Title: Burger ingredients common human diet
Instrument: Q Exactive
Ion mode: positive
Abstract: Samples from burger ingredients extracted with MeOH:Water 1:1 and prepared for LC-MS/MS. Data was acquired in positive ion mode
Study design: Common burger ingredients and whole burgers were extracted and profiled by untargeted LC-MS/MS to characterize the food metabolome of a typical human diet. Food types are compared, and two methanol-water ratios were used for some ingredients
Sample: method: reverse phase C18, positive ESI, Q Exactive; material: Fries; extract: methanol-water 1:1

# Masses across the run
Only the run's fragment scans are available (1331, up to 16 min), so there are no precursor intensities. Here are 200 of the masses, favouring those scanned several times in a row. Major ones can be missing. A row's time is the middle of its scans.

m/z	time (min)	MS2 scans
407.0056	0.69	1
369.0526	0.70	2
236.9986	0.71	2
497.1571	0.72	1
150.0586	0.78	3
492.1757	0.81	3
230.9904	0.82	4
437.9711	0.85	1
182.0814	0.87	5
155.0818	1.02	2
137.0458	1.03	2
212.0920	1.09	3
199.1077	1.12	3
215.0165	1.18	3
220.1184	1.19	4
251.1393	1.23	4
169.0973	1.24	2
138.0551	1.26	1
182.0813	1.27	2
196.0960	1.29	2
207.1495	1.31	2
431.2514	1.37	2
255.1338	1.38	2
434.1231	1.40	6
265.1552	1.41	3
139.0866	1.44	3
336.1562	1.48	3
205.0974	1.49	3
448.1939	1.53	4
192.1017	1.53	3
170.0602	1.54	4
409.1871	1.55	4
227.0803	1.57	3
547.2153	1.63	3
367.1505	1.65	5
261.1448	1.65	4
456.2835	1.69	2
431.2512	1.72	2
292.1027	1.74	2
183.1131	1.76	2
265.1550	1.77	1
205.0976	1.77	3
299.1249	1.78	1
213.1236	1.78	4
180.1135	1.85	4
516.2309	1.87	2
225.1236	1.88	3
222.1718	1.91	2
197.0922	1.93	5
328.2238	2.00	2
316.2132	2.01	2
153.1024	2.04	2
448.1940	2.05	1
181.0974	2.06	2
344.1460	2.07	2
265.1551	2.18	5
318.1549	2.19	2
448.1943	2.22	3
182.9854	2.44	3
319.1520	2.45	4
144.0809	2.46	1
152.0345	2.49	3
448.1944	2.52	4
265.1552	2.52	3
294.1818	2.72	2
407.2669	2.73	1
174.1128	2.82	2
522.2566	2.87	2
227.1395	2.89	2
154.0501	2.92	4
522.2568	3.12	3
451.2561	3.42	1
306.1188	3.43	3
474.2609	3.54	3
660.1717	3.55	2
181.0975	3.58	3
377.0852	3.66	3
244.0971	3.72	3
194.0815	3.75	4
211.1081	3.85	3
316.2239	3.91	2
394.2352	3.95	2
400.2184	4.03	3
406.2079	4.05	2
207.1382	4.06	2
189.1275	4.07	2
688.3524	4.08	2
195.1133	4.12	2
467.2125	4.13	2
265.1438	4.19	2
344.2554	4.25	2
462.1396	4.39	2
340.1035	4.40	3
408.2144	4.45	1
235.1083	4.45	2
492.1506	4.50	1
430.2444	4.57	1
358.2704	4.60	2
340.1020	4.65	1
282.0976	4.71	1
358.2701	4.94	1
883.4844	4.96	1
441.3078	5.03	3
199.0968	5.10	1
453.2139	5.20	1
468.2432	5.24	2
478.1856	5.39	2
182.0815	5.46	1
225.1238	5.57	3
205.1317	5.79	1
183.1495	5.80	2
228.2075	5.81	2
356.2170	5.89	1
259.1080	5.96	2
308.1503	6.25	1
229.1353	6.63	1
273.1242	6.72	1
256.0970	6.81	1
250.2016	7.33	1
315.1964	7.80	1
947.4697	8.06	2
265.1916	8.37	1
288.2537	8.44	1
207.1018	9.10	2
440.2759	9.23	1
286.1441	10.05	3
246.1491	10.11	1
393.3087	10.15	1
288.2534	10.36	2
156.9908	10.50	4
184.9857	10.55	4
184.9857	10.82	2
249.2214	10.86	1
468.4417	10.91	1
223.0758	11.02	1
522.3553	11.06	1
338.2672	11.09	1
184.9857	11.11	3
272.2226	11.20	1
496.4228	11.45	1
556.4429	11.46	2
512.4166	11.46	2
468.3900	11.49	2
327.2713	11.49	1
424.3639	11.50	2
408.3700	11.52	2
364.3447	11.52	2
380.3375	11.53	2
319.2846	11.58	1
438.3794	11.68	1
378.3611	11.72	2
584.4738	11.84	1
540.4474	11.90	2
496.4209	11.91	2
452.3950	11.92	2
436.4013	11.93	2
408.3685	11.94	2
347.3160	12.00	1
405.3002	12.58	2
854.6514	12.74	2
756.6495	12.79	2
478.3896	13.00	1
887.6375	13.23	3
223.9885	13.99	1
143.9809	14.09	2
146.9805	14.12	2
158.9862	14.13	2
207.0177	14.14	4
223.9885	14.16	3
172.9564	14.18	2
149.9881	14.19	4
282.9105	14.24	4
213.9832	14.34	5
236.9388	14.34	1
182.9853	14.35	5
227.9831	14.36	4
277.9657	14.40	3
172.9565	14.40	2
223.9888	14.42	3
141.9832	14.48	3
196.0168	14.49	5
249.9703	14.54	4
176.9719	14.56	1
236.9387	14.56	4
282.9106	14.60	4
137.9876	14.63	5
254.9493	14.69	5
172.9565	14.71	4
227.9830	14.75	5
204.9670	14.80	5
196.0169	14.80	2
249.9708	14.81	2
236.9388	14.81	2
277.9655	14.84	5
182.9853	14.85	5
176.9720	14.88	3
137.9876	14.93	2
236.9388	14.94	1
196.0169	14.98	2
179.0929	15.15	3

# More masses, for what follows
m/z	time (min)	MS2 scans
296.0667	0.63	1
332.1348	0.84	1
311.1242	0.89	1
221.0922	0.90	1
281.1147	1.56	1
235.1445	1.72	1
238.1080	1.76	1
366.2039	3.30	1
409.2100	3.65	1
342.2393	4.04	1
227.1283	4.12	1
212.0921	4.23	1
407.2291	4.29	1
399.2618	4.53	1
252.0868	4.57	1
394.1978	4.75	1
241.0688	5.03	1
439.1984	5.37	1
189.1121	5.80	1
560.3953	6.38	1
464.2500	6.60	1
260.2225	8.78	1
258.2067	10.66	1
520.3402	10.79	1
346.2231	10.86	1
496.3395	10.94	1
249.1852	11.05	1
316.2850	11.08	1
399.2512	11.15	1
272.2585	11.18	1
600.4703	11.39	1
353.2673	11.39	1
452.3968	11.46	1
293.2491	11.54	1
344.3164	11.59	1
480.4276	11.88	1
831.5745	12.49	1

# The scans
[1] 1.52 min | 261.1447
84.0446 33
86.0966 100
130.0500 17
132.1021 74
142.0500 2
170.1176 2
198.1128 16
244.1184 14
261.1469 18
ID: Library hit: gamma-Glutamylleucine; C11H20N2O5; [M+H]+; CC(C)CC(NC(=O)CCC(N)C(=O)O)C(=O)O. A positional isomer or stereoisomer could give the same spectrum. Compound class: Organic acids and derivatives / Carboxylic acids and derivatives.

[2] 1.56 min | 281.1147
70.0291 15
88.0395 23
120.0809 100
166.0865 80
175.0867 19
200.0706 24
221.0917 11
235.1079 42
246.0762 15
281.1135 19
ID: C13H16N2O5, seen as [M+H]+. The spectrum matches Asp-Phe, NC(CC(=O)O)C(=O)NC(Cc1ccccc1)C(=O)O (MSI level 2). Stereochemistry is not determined.

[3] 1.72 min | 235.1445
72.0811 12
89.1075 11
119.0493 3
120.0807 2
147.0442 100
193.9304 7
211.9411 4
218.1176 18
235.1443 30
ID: Assigned product ions: 218.1176 C13H16NO2+, 147.0442 C9H7O2+. Likely Coumaroyl putrescin, NCCCCNC(=O)C=Cc1ccc(O)cc1 (C13H18N2O2, [M+H]+).
Structure candidates for C13H18N2O2 [M+H]+, most likely first: Coumaroyl putrescin, NCCCCNC(=O)C=Cc1ccc(O)cc1 (89%); something else (11%)

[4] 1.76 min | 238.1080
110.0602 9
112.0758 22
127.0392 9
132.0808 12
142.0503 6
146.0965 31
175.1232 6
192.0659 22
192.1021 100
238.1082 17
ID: Neutral losses: CH2O2 (formic acid (or H2O + CO)) to 192.1021. Level 3: C12H15NO4 | [M+H]+ | CC(NC(Cc1ccccc1)C(=O)O)C(=O)O or isomer

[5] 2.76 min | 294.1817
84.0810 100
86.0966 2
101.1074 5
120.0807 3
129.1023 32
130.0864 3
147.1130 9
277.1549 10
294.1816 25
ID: Fragment formulas: 129.1023 C6H13N2O+, 84.0810 C5H10N+. Tentatively Lysylphenylalanine, NCCCCC(N)C(=O)NC(Cc1ccccc1)C(=O)O or a related isomer (C15H23N3O3, [M+H]+). Class: Carboxylic acids and derivatives.

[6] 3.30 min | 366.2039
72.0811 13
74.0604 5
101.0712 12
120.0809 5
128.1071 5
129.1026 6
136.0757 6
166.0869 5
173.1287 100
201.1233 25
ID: Tentatively Thr-Val-Phe, CC(C)C(NC(=O)C(N)C(C)O)C(=O)NC(Cc1ccccc1)C(=O)O or a related isomer (C18H27N3O5, [M+H]+).

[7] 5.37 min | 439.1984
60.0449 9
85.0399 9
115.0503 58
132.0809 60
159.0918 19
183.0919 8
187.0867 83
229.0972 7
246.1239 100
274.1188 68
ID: [M+H]+ of C23H26N4O5; probably NC(CO)C(=O)NC(Cc1c[nH]c2ccccc12)C(=O)NC(Cc1ccccc1)C(=O)O or a near isomer.

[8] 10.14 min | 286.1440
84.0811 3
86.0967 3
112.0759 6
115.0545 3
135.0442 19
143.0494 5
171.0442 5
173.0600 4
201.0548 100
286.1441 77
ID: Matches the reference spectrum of Piperine. Formula C17H19NO3, ion [M+H]+, structure O=C(C=CC=Cc1ccc2c(c1)OCO2)N1CCCCC1. Class: Alkaloids and derivatives.

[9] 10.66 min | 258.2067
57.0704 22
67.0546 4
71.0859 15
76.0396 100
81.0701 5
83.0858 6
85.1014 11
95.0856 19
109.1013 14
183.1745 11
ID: Fragments: 95.0856 C7H11+, 76.0396 C2H6NO2+, 57.0704 C4H9+. N-Lauroylglycine, C14H27NO3, [M+H]+, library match (level 2). SMILES CCCCCCCCCCCC(=O)NCC(=O)O Chain isomers are possible.

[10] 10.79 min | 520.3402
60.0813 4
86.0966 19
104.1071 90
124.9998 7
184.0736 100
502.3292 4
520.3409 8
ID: [M+H]+ of LPC 18:2, C26H50NO7P (rule-based lipid annotation). The chain is known only by its carbons and double bonds.

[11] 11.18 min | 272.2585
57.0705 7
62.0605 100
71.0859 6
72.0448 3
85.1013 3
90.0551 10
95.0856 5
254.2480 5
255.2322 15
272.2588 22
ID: Fragment formulas: 255.2322 C16H31O2+, 90.0551 C3H8NO2+, 62.0605 C2H8NO+. NAE 14:0, C16H33NO2, [M+H]+; N-acylethanolamine by its class-specific fragments.

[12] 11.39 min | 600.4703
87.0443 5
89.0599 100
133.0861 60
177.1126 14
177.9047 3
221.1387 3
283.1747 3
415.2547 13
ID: [M+NH4]+ of C30H62O10; probably Polidocanol, CCCCCCCCCCCCOCCOCCOCCOCCOCCOCCOCCOCCOCCO or a near isomer. Class: Organooxygen compounds.

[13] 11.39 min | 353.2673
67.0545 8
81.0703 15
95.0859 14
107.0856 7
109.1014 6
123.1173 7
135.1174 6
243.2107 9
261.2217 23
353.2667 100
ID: C21H36O4, [M+H]+: MG 18:3 or an isomer (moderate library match). The chain is known only by its carbons and double bonds.

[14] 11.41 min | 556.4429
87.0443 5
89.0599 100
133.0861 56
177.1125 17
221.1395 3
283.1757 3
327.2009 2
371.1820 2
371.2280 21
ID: [M+NH4]+ of C28H58O9; probably Octaethylene glycol monododecyl ether, CCCCCCCCCCCCOCCOCCOCCOCCOCCOCCOCCOCCO or a near isomer. Class: Organooxygen compounds.

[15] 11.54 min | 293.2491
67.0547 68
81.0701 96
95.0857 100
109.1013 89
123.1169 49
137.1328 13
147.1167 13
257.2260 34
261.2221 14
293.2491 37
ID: A weak lead: FA 18:3 methyl ester, C19H32O2, [M+H]+.

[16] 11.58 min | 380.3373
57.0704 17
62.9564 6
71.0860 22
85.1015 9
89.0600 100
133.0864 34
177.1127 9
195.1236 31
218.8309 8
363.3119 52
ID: Fragment formulas: 363.3119 C20H43O5+, 195.1236 C8H19O5+, 71.0860 C5H11+, 57.0704 C4H9+. [M+NH4]+ of C20H42O5; probably 3,6,9,12-Tetraoxatetracosan-1-ol, CCCCCCCCCCCCOCCOCCOCCOCCO or a near isomer. Class: Organooxygen compounds.

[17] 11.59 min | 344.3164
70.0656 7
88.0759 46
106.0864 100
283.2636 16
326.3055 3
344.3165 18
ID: [M+H]+ of C20H41NO3; probably N,N-bis(2-hydroxyethyl)hexadecanamide, CCCCCCCCCCCCCCCC(=O)N(CCO)CCO or a near isomer.

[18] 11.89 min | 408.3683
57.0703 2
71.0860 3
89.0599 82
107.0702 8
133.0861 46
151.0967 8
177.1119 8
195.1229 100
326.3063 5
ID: Tentatively 2-[2-[2-(2-tetradecoxyethoxy)ethoxy]ethoxy]ethanol, CCCCCCCCCCCCCCOCCOCCOCCOCCO or a related isomer (C22H46O5, [M+NH4]+). Class: Organooxygen compounds.

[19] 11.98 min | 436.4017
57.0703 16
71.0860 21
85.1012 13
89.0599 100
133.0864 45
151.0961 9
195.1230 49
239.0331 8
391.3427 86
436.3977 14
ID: Fragments: 391.3427 C22H47O5+, 195.1230 C8H19O5+, 71.0860 C5H11+, 57.0703 C4H9+. Tentatively 2-[2-[2-(2-hexadecoxyethoxy)ethoxy]ethoxy]ethanol, CCCCCCCCCCCCCCCCOCCOCCOCCOCCO or a related isomer (C24H50O5, [M+NH4]+). Class: Organooxygen compounds.

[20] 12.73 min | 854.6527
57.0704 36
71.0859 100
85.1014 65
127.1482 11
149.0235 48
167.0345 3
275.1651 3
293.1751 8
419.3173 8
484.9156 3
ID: Tentatively Diisononyl phthalate, CC(C)CCCCCCOC(=O)c1ccccc1C(=O)OCCCCCCC(C)C or a related isomer (C26H42O4, [2M+NH4]+). Class: Benzene and substituted derivatives. Another ion of the same compound would help confirm this.

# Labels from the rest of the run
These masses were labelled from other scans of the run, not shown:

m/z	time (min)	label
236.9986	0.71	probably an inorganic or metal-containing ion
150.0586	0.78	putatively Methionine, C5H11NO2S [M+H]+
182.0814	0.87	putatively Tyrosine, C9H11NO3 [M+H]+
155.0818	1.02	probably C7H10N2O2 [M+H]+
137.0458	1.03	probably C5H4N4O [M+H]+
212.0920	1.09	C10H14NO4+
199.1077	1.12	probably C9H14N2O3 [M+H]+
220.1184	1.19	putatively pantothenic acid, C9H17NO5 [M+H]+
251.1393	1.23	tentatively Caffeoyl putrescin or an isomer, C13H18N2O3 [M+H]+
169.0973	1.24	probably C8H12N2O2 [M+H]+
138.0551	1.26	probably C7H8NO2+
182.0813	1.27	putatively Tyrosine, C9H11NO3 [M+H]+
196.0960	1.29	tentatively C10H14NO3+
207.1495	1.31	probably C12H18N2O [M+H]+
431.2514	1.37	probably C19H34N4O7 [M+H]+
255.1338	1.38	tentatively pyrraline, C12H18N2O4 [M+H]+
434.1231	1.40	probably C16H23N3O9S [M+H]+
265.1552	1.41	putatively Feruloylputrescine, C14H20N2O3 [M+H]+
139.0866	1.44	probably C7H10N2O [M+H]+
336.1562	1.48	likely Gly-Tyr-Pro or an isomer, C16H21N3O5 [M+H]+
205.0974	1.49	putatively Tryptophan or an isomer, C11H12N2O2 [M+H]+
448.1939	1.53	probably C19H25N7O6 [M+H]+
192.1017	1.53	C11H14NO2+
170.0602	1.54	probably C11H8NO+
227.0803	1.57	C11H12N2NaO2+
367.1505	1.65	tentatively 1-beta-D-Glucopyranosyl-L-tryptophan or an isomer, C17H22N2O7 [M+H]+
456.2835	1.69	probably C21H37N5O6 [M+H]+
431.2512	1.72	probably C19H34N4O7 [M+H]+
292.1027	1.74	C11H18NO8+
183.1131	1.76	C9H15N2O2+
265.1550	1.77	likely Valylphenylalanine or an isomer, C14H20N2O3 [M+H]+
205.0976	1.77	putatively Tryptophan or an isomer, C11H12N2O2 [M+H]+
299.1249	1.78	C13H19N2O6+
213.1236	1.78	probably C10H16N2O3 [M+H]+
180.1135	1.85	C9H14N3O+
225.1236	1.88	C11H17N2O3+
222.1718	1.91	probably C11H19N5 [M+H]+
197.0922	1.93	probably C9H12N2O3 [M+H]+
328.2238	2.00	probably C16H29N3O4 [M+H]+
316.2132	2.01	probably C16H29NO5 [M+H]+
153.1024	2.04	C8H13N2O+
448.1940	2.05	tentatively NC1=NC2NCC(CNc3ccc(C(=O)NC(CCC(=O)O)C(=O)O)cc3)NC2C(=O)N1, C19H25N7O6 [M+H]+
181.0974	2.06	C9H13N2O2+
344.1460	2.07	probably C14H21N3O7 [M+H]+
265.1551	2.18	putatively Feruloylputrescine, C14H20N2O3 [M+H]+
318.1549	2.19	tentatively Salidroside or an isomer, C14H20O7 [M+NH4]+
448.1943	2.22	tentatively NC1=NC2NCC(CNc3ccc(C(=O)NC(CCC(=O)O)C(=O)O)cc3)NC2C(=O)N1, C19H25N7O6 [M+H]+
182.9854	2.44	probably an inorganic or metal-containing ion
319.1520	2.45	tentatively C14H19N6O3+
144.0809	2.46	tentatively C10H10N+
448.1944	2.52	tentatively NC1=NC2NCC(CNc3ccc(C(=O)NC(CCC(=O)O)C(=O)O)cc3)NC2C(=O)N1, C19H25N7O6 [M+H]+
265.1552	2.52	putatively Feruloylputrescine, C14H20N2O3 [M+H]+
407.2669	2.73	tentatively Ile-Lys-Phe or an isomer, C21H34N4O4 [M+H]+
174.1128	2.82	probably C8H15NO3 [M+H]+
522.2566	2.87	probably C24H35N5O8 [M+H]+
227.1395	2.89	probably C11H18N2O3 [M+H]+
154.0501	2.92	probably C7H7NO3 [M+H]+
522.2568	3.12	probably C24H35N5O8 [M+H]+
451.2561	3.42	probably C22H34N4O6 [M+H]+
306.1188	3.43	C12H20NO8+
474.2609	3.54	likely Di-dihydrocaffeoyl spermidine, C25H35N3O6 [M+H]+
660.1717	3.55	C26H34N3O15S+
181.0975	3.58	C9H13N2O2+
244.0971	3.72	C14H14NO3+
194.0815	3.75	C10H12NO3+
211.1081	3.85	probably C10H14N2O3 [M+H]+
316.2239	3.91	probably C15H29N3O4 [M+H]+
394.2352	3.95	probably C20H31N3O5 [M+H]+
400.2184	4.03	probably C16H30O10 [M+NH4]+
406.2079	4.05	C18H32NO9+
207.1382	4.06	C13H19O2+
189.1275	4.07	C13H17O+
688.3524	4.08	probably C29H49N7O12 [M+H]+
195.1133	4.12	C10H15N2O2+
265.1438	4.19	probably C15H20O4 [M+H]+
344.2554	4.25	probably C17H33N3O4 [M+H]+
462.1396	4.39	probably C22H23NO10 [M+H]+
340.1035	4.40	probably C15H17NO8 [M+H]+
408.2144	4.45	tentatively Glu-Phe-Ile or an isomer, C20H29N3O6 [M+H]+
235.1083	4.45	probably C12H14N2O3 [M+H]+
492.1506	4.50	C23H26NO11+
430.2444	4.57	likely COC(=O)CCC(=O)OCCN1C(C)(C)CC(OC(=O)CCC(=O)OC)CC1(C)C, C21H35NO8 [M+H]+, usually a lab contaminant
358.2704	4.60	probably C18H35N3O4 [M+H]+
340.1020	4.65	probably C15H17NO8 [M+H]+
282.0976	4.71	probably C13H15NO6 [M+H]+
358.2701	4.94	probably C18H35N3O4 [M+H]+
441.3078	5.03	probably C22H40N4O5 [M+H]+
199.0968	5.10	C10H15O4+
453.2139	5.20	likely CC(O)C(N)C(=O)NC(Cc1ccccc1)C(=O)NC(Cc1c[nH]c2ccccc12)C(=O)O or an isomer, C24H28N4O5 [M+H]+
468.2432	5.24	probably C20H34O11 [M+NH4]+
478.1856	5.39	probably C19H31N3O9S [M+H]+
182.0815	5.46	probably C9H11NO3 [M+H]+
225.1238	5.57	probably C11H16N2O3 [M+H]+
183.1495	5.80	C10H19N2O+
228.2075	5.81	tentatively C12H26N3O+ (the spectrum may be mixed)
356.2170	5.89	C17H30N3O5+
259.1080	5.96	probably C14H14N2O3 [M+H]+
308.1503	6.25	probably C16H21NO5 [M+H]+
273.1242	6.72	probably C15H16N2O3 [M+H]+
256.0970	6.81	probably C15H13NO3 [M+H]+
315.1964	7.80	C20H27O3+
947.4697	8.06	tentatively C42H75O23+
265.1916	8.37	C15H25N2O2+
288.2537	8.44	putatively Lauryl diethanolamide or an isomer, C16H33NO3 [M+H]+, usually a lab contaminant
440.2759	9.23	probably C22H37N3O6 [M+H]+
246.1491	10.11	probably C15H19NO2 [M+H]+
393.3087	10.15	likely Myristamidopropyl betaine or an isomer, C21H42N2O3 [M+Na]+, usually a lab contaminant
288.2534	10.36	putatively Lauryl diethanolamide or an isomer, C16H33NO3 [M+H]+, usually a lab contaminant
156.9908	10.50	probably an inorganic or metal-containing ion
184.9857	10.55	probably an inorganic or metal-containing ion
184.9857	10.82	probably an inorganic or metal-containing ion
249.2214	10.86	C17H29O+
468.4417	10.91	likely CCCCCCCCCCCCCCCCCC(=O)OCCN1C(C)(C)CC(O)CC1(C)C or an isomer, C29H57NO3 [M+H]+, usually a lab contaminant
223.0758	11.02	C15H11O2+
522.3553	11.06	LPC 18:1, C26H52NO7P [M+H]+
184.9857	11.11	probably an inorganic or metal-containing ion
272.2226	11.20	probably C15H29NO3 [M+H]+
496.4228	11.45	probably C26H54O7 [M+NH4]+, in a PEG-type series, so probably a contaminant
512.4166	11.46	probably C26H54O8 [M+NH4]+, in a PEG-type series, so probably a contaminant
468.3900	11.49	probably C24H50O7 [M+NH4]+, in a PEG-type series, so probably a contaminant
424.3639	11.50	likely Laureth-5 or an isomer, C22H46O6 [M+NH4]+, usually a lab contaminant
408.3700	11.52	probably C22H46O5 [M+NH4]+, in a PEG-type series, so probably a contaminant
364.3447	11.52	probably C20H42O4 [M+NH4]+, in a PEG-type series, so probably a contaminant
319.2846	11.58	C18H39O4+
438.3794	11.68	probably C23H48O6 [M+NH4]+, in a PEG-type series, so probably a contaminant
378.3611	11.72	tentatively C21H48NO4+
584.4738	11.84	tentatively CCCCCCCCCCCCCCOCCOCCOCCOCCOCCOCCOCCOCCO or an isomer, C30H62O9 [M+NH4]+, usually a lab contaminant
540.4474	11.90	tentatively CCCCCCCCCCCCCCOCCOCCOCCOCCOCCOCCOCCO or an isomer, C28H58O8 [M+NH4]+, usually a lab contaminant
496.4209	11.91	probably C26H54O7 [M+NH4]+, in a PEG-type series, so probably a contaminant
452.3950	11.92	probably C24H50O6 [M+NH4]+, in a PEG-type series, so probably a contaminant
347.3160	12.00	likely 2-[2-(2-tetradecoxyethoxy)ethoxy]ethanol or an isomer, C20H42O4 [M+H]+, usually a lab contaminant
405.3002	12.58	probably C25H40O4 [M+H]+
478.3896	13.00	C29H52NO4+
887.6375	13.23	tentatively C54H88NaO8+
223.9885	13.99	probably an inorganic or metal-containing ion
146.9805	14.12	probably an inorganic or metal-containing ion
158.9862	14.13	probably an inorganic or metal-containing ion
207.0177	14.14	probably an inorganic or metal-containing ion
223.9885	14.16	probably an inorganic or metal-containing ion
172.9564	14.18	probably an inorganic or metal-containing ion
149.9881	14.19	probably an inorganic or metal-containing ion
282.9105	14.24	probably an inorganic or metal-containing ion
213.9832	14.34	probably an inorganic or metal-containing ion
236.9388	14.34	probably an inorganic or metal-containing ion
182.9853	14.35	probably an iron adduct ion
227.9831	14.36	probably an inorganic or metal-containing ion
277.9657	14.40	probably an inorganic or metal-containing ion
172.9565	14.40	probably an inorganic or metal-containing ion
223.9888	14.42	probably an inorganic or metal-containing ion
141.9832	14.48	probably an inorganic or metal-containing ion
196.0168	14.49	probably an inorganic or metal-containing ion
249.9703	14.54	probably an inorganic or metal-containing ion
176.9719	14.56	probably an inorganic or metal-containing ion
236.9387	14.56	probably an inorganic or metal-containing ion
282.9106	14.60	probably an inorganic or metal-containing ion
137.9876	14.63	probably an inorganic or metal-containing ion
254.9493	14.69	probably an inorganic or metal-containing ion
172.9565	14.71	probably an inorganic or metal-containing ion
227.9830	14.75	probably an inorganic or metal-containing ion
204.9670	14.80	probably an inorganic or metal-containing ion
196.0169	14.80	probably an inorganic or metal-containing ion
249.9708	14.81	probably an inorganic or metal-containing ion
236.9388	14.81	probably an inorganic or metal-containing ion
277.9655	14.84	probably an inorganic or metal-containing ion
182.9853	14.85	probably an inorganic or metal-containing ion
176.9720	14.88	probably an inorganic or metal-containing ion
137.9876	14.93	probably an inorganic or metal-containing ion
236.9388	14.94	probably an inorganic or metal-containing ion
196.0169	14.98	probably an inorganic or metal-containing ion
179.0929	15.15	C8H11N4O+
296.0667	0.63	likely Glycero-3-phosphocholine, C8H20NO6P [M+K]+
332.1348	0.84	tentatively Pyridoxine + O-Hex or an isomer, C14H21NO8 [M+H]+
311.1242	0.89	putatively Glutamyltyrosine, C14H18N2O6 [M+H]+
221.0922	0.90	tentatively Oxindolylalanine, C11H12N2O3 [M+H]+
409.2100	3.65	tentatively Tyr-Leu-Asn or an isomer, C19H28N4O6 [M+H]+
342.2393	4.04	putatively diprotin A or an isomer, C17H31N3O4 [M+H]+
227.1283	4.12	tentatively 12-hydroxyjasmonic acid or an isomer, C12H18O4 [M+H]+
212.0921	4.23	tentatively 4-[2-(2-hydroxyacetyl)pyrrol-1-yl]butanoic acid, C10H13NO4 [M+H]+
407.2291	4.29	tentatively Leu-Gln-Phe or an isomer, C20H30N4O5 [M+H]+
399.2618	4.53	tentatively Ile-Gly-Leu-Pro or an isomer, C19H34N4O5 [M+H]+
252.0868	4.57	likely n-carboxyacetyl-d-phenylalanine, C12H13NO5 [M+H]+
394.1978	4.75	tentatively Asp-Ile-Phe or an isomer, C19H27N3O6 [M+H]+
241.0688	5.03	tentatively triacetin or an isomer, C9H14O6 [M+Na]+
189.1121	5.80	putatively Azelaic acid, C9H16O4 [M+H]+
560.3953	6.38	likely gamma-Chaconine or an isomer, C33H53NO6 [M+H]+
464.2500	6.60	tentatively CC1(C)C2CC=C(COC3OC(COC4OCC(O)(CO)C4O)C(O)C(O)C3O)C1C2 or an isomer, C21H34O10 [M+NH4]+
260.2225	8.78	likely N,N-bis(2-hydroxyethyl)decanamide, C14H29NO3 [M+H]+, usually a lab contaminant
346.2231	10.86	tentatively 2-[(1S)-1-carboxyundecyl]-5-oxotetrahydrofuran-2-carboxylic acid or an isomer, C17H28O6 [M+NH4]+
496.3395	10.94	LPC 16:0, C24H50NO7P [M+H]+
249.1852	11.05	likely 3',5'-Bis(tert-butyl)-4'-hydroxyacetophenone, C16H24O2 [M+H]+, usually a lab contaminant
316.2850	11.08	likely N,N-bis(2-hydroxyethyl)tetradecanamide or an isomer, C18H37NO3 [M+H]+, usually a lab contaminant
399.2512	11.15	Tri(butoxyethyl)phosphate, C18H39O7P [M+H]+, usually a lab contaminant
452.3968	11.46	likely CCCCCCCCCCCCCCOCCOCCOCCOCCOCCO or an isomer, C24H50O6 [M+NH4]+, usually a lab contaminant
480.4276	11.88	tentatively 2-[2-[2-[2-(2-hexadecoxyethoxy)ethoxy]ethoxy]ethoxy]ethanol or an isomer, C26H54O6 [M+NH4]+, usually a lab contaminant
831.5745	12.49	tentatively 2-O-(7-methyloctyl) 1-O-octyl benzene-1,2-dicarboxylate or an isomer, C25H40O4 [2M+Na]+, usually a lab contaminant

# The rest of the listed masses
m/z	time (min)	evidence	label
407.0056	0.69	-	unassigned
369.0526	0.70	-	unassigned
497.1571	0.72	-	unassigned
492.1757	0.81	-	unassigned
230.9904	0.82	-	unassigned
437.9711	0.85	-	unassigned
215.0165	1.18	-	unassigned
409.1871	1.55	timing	probably [2M+H]+ of the molecule that gives 205.0974 (putatively Tryptophan or an isomer)
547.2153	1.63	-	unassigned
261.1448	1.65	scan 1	putatively gamma-Glutamylleucine or an isomer, C11H20N2O5 [M+H]+
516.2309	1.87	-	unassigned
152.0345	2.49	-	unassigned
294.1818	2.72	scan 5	tentatively Lysylphenylalanine or an isomer, C15H23N3O3 [M+H]+
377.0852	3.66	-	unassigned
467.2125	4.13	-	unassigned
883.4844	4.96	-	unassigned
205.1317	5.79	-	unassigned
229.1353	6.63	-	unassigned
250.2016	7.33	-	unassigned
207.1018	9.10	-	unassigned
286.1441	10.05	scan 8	putatively Piperine, C17H19NO3 [M+H]+
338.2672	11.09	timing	probably [M+Na]+ of the molecule that gives 316.2850 (likely N,N-bis(2-hydroxyethyl)tetradecanamide or an isomer), usually a lab contaminant
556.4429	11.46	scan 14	likely Octaethylene glycol monododecyl ether or an isomer, C28H58O9 [M+NH4]+, usually a lab contaminant
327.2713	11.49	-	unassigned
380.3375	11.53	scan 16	likely 3,6,9,12-Tetraoxatetracosan-1-ol or an isomer, C20H42O5 [M+NH4]+, usually a lab contaminant
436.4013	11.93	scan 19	tentatively 2-[2-[2-(2-hexadecoxyethoxy)ethoxy]ethoxy]ethanol or an isomer, C24H50O5 [M+NH4]+, usually a lab contaminant
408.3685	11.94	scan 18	tentatively 2-[2-[2-(2-tetradecoxyethoxy)ethoxy]ethoxy]ethanol or an isomer, C22H46O5 [M+NH4]+, usually a lab contaminant
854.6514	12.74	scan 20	tentatively Diisononyl phthalate or an isomer, C26H42O4 [2M+NH4]+, usually a lab contaminant
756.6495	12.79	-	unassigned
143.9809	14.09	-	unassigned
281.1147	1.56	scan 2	putatively Asp-Phe, C13H16N2O5 [M+H]+
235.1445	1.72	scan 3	likely Coumaroyl putrescin, C13H18N2O2 [M+H]+
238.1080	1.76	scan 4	tentatively CC(NC(Cc1ccccc1)C(=O)O)C(=O)O or an isomer, C12H15NO4 [M+H]+
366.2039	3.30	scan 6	tentatively Thr-Val-Phe or an isomer, C18H27N3O5 [M+H]+
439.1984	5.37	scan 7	likely NC(CO)C(=O)NC(Cc1c[nH]c2ccccc12)C(=O)NC(Cc1ccccc1)C(=O)O or an isomer, C23H26N4O5 [M+H]+
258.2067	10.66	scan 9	putatively N-Lauroylglycine or an isomer, C14H27NO3 [M+H]+
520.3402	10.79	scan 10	LPC 18:2, C26H50NO7P [M+H]+
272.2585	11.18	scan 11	NAE 14:0, C16H33NO2 [M+H]+
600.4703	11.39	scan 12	likely Polidocanol or an isomer, C30H62O10 [M+NH4]+, usually a lab contaminant
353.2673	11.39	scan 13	tentatively MG 18:3 or an isomer, C21H36O4 [M+H]+
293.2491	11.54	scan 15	tentatively FA 18:3 methyl ester, C19H32O2 [M+H]+
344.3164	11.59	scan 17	likely N,N-bis(2-hydroxyethyl)hexadecanamide or an isomer, C20H41NO3 [M+H]+, usually a lab contaminant

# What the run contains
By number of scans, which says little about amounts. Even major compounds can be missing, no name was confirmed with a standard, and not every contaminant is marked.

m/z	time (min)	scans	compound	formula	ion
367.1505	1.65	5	tentatively 1-beta-D-Glucopyranosyl-L-tryptophan or an isomer	C17H22N2O7	[M+H]+
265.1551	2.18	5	putatively Feruloylputrescine	C14H20N2O3	[M+H]+
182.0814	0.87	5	putatively Tyrosine	C9H11NO3	[M+H]+
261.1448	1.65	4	putatively gamma-Glutamylleucine or an isomer	C11H20N2O5	[M+H]+
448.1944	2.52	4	tentatively NC1=NC2NCC(CNc3ccc(C(=O)NC(CCC(=O)O)C(=O)O)cc3)NC2C(=O)N1	C19H25N7O6	[M+H]+
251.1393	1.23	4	tentatively Caffeoyl putrescin or an isomer	C13H18N2O3	[M+H]+
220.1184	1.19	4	putatively pantothenic acid	C9H17NO5	[M+H]+
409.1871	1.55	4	putatively Tryptophan or an isomer	C11H12N2O2	probably [2M+H]+
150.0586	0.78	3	putatively Methionine	C5H11NO2S	[M+H]+
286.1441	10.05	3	putatively Piperine	C17H19NO3	[M+H]+
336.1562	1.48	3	likely Gly-Tyr-Pro or an isomer	C16H21N3O5	[M+H]+
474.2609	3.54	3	likely Di-dihydrocaffeoyl spermidine	C25H35N3O6	[M+H]+
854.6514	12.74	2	tentatively Diisononyl phthalate or an isomer, usually a lab contaminant	C26H42O4	[2M+NH4]+
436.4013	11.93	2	tentatively 2-[2-[2-(2-hexadecoxyethoxy)ethoxy]ethoxy]ethanol or an isomer, usually a lab contaminant	C24H50O5	[M+NH4]+
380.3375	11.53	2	likely 3,6,9,12-Tetraoxatetracosan-1-ol or an isomer, usually a lab contaminant	C20H42O5	[M+NH4]+
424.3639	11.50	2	likely Laureth-5 or an isomer, usually a lab contaminant	C22H46O6	[M+NH4]+
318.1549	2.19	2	tentatively Salidroside or an isomer	C14H20O7	[M+NH4]+
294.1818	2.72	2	tentatively Lysylphenylalanine or an isomer	C15H23N3O3	[M+H]+
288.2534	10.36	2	putatively Lauryl diethanolamide or an isomer, usually a lab contaminant	C16H33NO3	[M+H]+
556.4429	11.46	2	likely Octaethylene glycol monododecyl ether or an isomer, usually a lab contaminant	C28H58O9	[M+NH4]+
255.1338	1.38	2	tentatively pyrraline	C12H18N2O4	[M+H]+
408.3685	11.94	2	tentatively 2-[2-[2-(2-tetradecoxyethoxy)ethoxy]ethoxy]ethanol or an isomer, usually a lab contaminant	C22H46O5	[M+NH4]+
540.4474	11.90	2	tentatively CCCCCCCCCCCCCCOCCOCCOCCOCCOCCOCCOCCO or an isomer, usually a lab contaminant	C28H58O8	[M+NH4]+
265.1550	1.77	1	likely Valylphenylalanine or an isomer	C14H20N2O3	[M+H]+
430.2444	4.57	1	likely COC(=O)CCC(=O)OCCN1C(C)(C)CC(OC(=O)CCC(=O)OC)CC1(C)C, usually a lab contaminant	C21H35NO8	[M+H]+
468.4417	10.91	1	likely CCCCCCCCCCCCCCCCCC(=O)OCCN1C(C)(C)CC(O)CC1(C)C or an isomer, usually a lab contaminant	C29H57NO3	[M+H]+
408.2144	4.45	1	tentatively Glu-Phe-Ile or an isomer	C20H29N3O6	[M+H]+
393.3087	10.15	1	likely Myristamidopropyl betaine or an isomer, usually a lab contaminant	C21H42N2O3	[M+Na]+
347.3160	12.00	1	likely 2-[2-(2-tetradecoxyethoxy)ethoxy]ethanol or an isomer, usually a lab contaminant	C20H42O4	[M+H]+
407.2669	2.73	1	tentatively Ile-Lys-Phe or an isomer	C21H34N4O4	[M+H]+
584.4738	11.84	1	tentatively CCCCCCCCCCCCCCOCCOCCOCCOCCOCCOCCOCCOCCO or an isomer, usually a lab contaminant	C30H62O9	[M+NH4]+
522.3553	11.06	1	LPC 18:1	C26H52NO7P	[M+H]+
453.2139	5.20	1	likely CC(O)C(N)C(=O)NC(Cc1ccccc1)C(=O)NC(Cc1c[nH]c2ccccc12)C(=O)O or an isomer	C24H28N4O5	[M+H]+
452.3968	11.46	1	likely CCCCCCCCCCCCCCOCCOCCOCCOCCOCCO or an isomer, usually a lab contaminant	C24H50O6	[M+NH4]+
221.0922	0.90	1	tentatively Oxindolylalanine	C11H12N2O3	[M+H]+
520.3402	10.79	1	LPC 18:2	C26H50NO7P	[M+H]+
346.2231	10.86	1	tentatively 2-[(1S)-1-carboxyundecyl]-5-oxotetrahydrofuran-2-carboxylic acid or an isomer	C17H28O6	[M+NH4]+
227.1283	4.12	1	tentatively 12-hydroxyjasmonic acid or an isomer	C12H18O4	[M+H]+
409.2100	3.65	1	tentatively Tyr-Leu-Asn or an isomer	C19H28N4O6	[M+H]+
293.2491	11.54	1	tentatively FA 18:3 methyl ester	C19H32O2	[M+H]+
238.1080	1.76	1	tentatively CC(NC(Cc1ccccc1)C(=O)O)C(=O)O or an isomer	C12H15NO4	[M+H]+
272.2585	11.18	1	NAE 14:0	C16H33NO2	[M+H]+
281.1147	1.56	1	putatively Asp-Phe	C13H16N2O5	[M+H]+
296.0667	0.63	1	likely Glycero-3-phosphocholine	C8H20NO6P	[M+K]+
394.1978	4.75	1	tentatively Asp-Ile-Phe or an isomer	C19H27N3O6	[M+H]+
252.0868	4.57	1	likely n-carboxyacetyl-d-phenylalanine	C12H13NO5	[M+H]+
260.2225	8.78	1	likely N,N-bis(2-hydroxyethyl)decanamide, usually a lab contaminant	C14H29NO3	[M+H]+
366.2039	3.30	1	tentatively Thr-Val-Phe or an isomer	C18H27N3O5	[M+H]+
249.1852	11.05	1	likely 3',5'-Bis(tert-butyl)-4'-hydroxyacetophenone, usually a lab contaminant	C16H24O2	[M+H]+
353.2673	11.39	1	tentatively MG 18:3 or an isomer	C21H36O4	[M+H]+
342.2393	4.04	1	putatively diprotin A or an isomer	C17H31N3O4	[M+H]+
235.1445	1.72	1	likely Coumaroyl putrescin	C13H18N2O2	[M+H]+
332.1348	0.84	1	tentatively Pyridoxine + O-Hex or an isomer	C14H21NO8	[M+H]+
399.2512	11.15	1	Tri(butoxyethyl)phosphate, usually a lab contaminant	C18H39O7P	[M+H]+
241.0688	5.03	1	tentatively triacetin or an isomer	C9H14O6	[M+Na]+
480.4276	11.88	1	tentatively 2-[2-[2-[2-(2-hexadecoxyethoxy)ethoxy]ethoxy]ethoxy]ethanol or an isomer, usually a lab contaminant	C26H54O6	[M+NH4]+
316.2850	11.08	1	likely N,N-bis(2-hydroxyethyl)tetradecanamide or an isomer, usually a lab contaminant	C18H37NO3	[M+H]+
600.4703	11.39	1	likely Polidocanol or an isomer, usually a lab contaminant	C30H62O10	[M+NH4]+
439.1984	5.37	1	likely NC(CO)C(=O)NC(Cc1c[nH]c2ccccc12)C(=O)NC(Cc1ccccc1)C(=O)O or an isomer	C23H26N4O5	[M+H]+
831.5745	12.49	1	tentatively 2-O-(7-methyloctyl) 1-O-octyl benzene-1,2-dicarboxylate or an isomer, usually a lab contaminant	C25H40O4	[2M+Na]+
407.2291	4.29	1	tentatively Leu-Gln-Phe or an isomer	C20H30N4O5	[M+H]+
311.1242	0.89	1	putatively Glutamyltyrosine	C14H18N2O6	[M+H]+
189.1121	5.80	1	putatively Azelaic acid	C9H16O4	[M+H]+
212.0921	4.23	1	tentatively 4-[2-(2-hydroxyacetyl)pyrrol-1-yl]butanoic acid	C10H13NO4	[M+H]+
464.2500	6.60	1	tentatively CC1(C)C2CC=C(COC3OC(COC4OCC(O)(CO)C4O)C(O)C(O)C3O)C1C2 or an isomer	C21H34O10	[M+NH4]+
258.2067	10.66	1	putatively N-Lauroylglycine or an isomer	C14H27NO3	[M+H]+
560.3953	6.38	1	likely gamma-Chaconine or an isomer	C33H53NO6	[M+H]+
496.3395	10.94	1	LPC 16:0	C24H50NO7P	[M+H]+
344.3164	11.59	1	likely N,N-bis(2-hydroxyethyl)hexadecanamide or an isomer, usually a lab contaminant	C20H41NO3	[M+H]+
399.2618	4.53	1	tentatively Ile-Gly-Leu-Pro or an isomer	C19H34N4O5	[M+H]+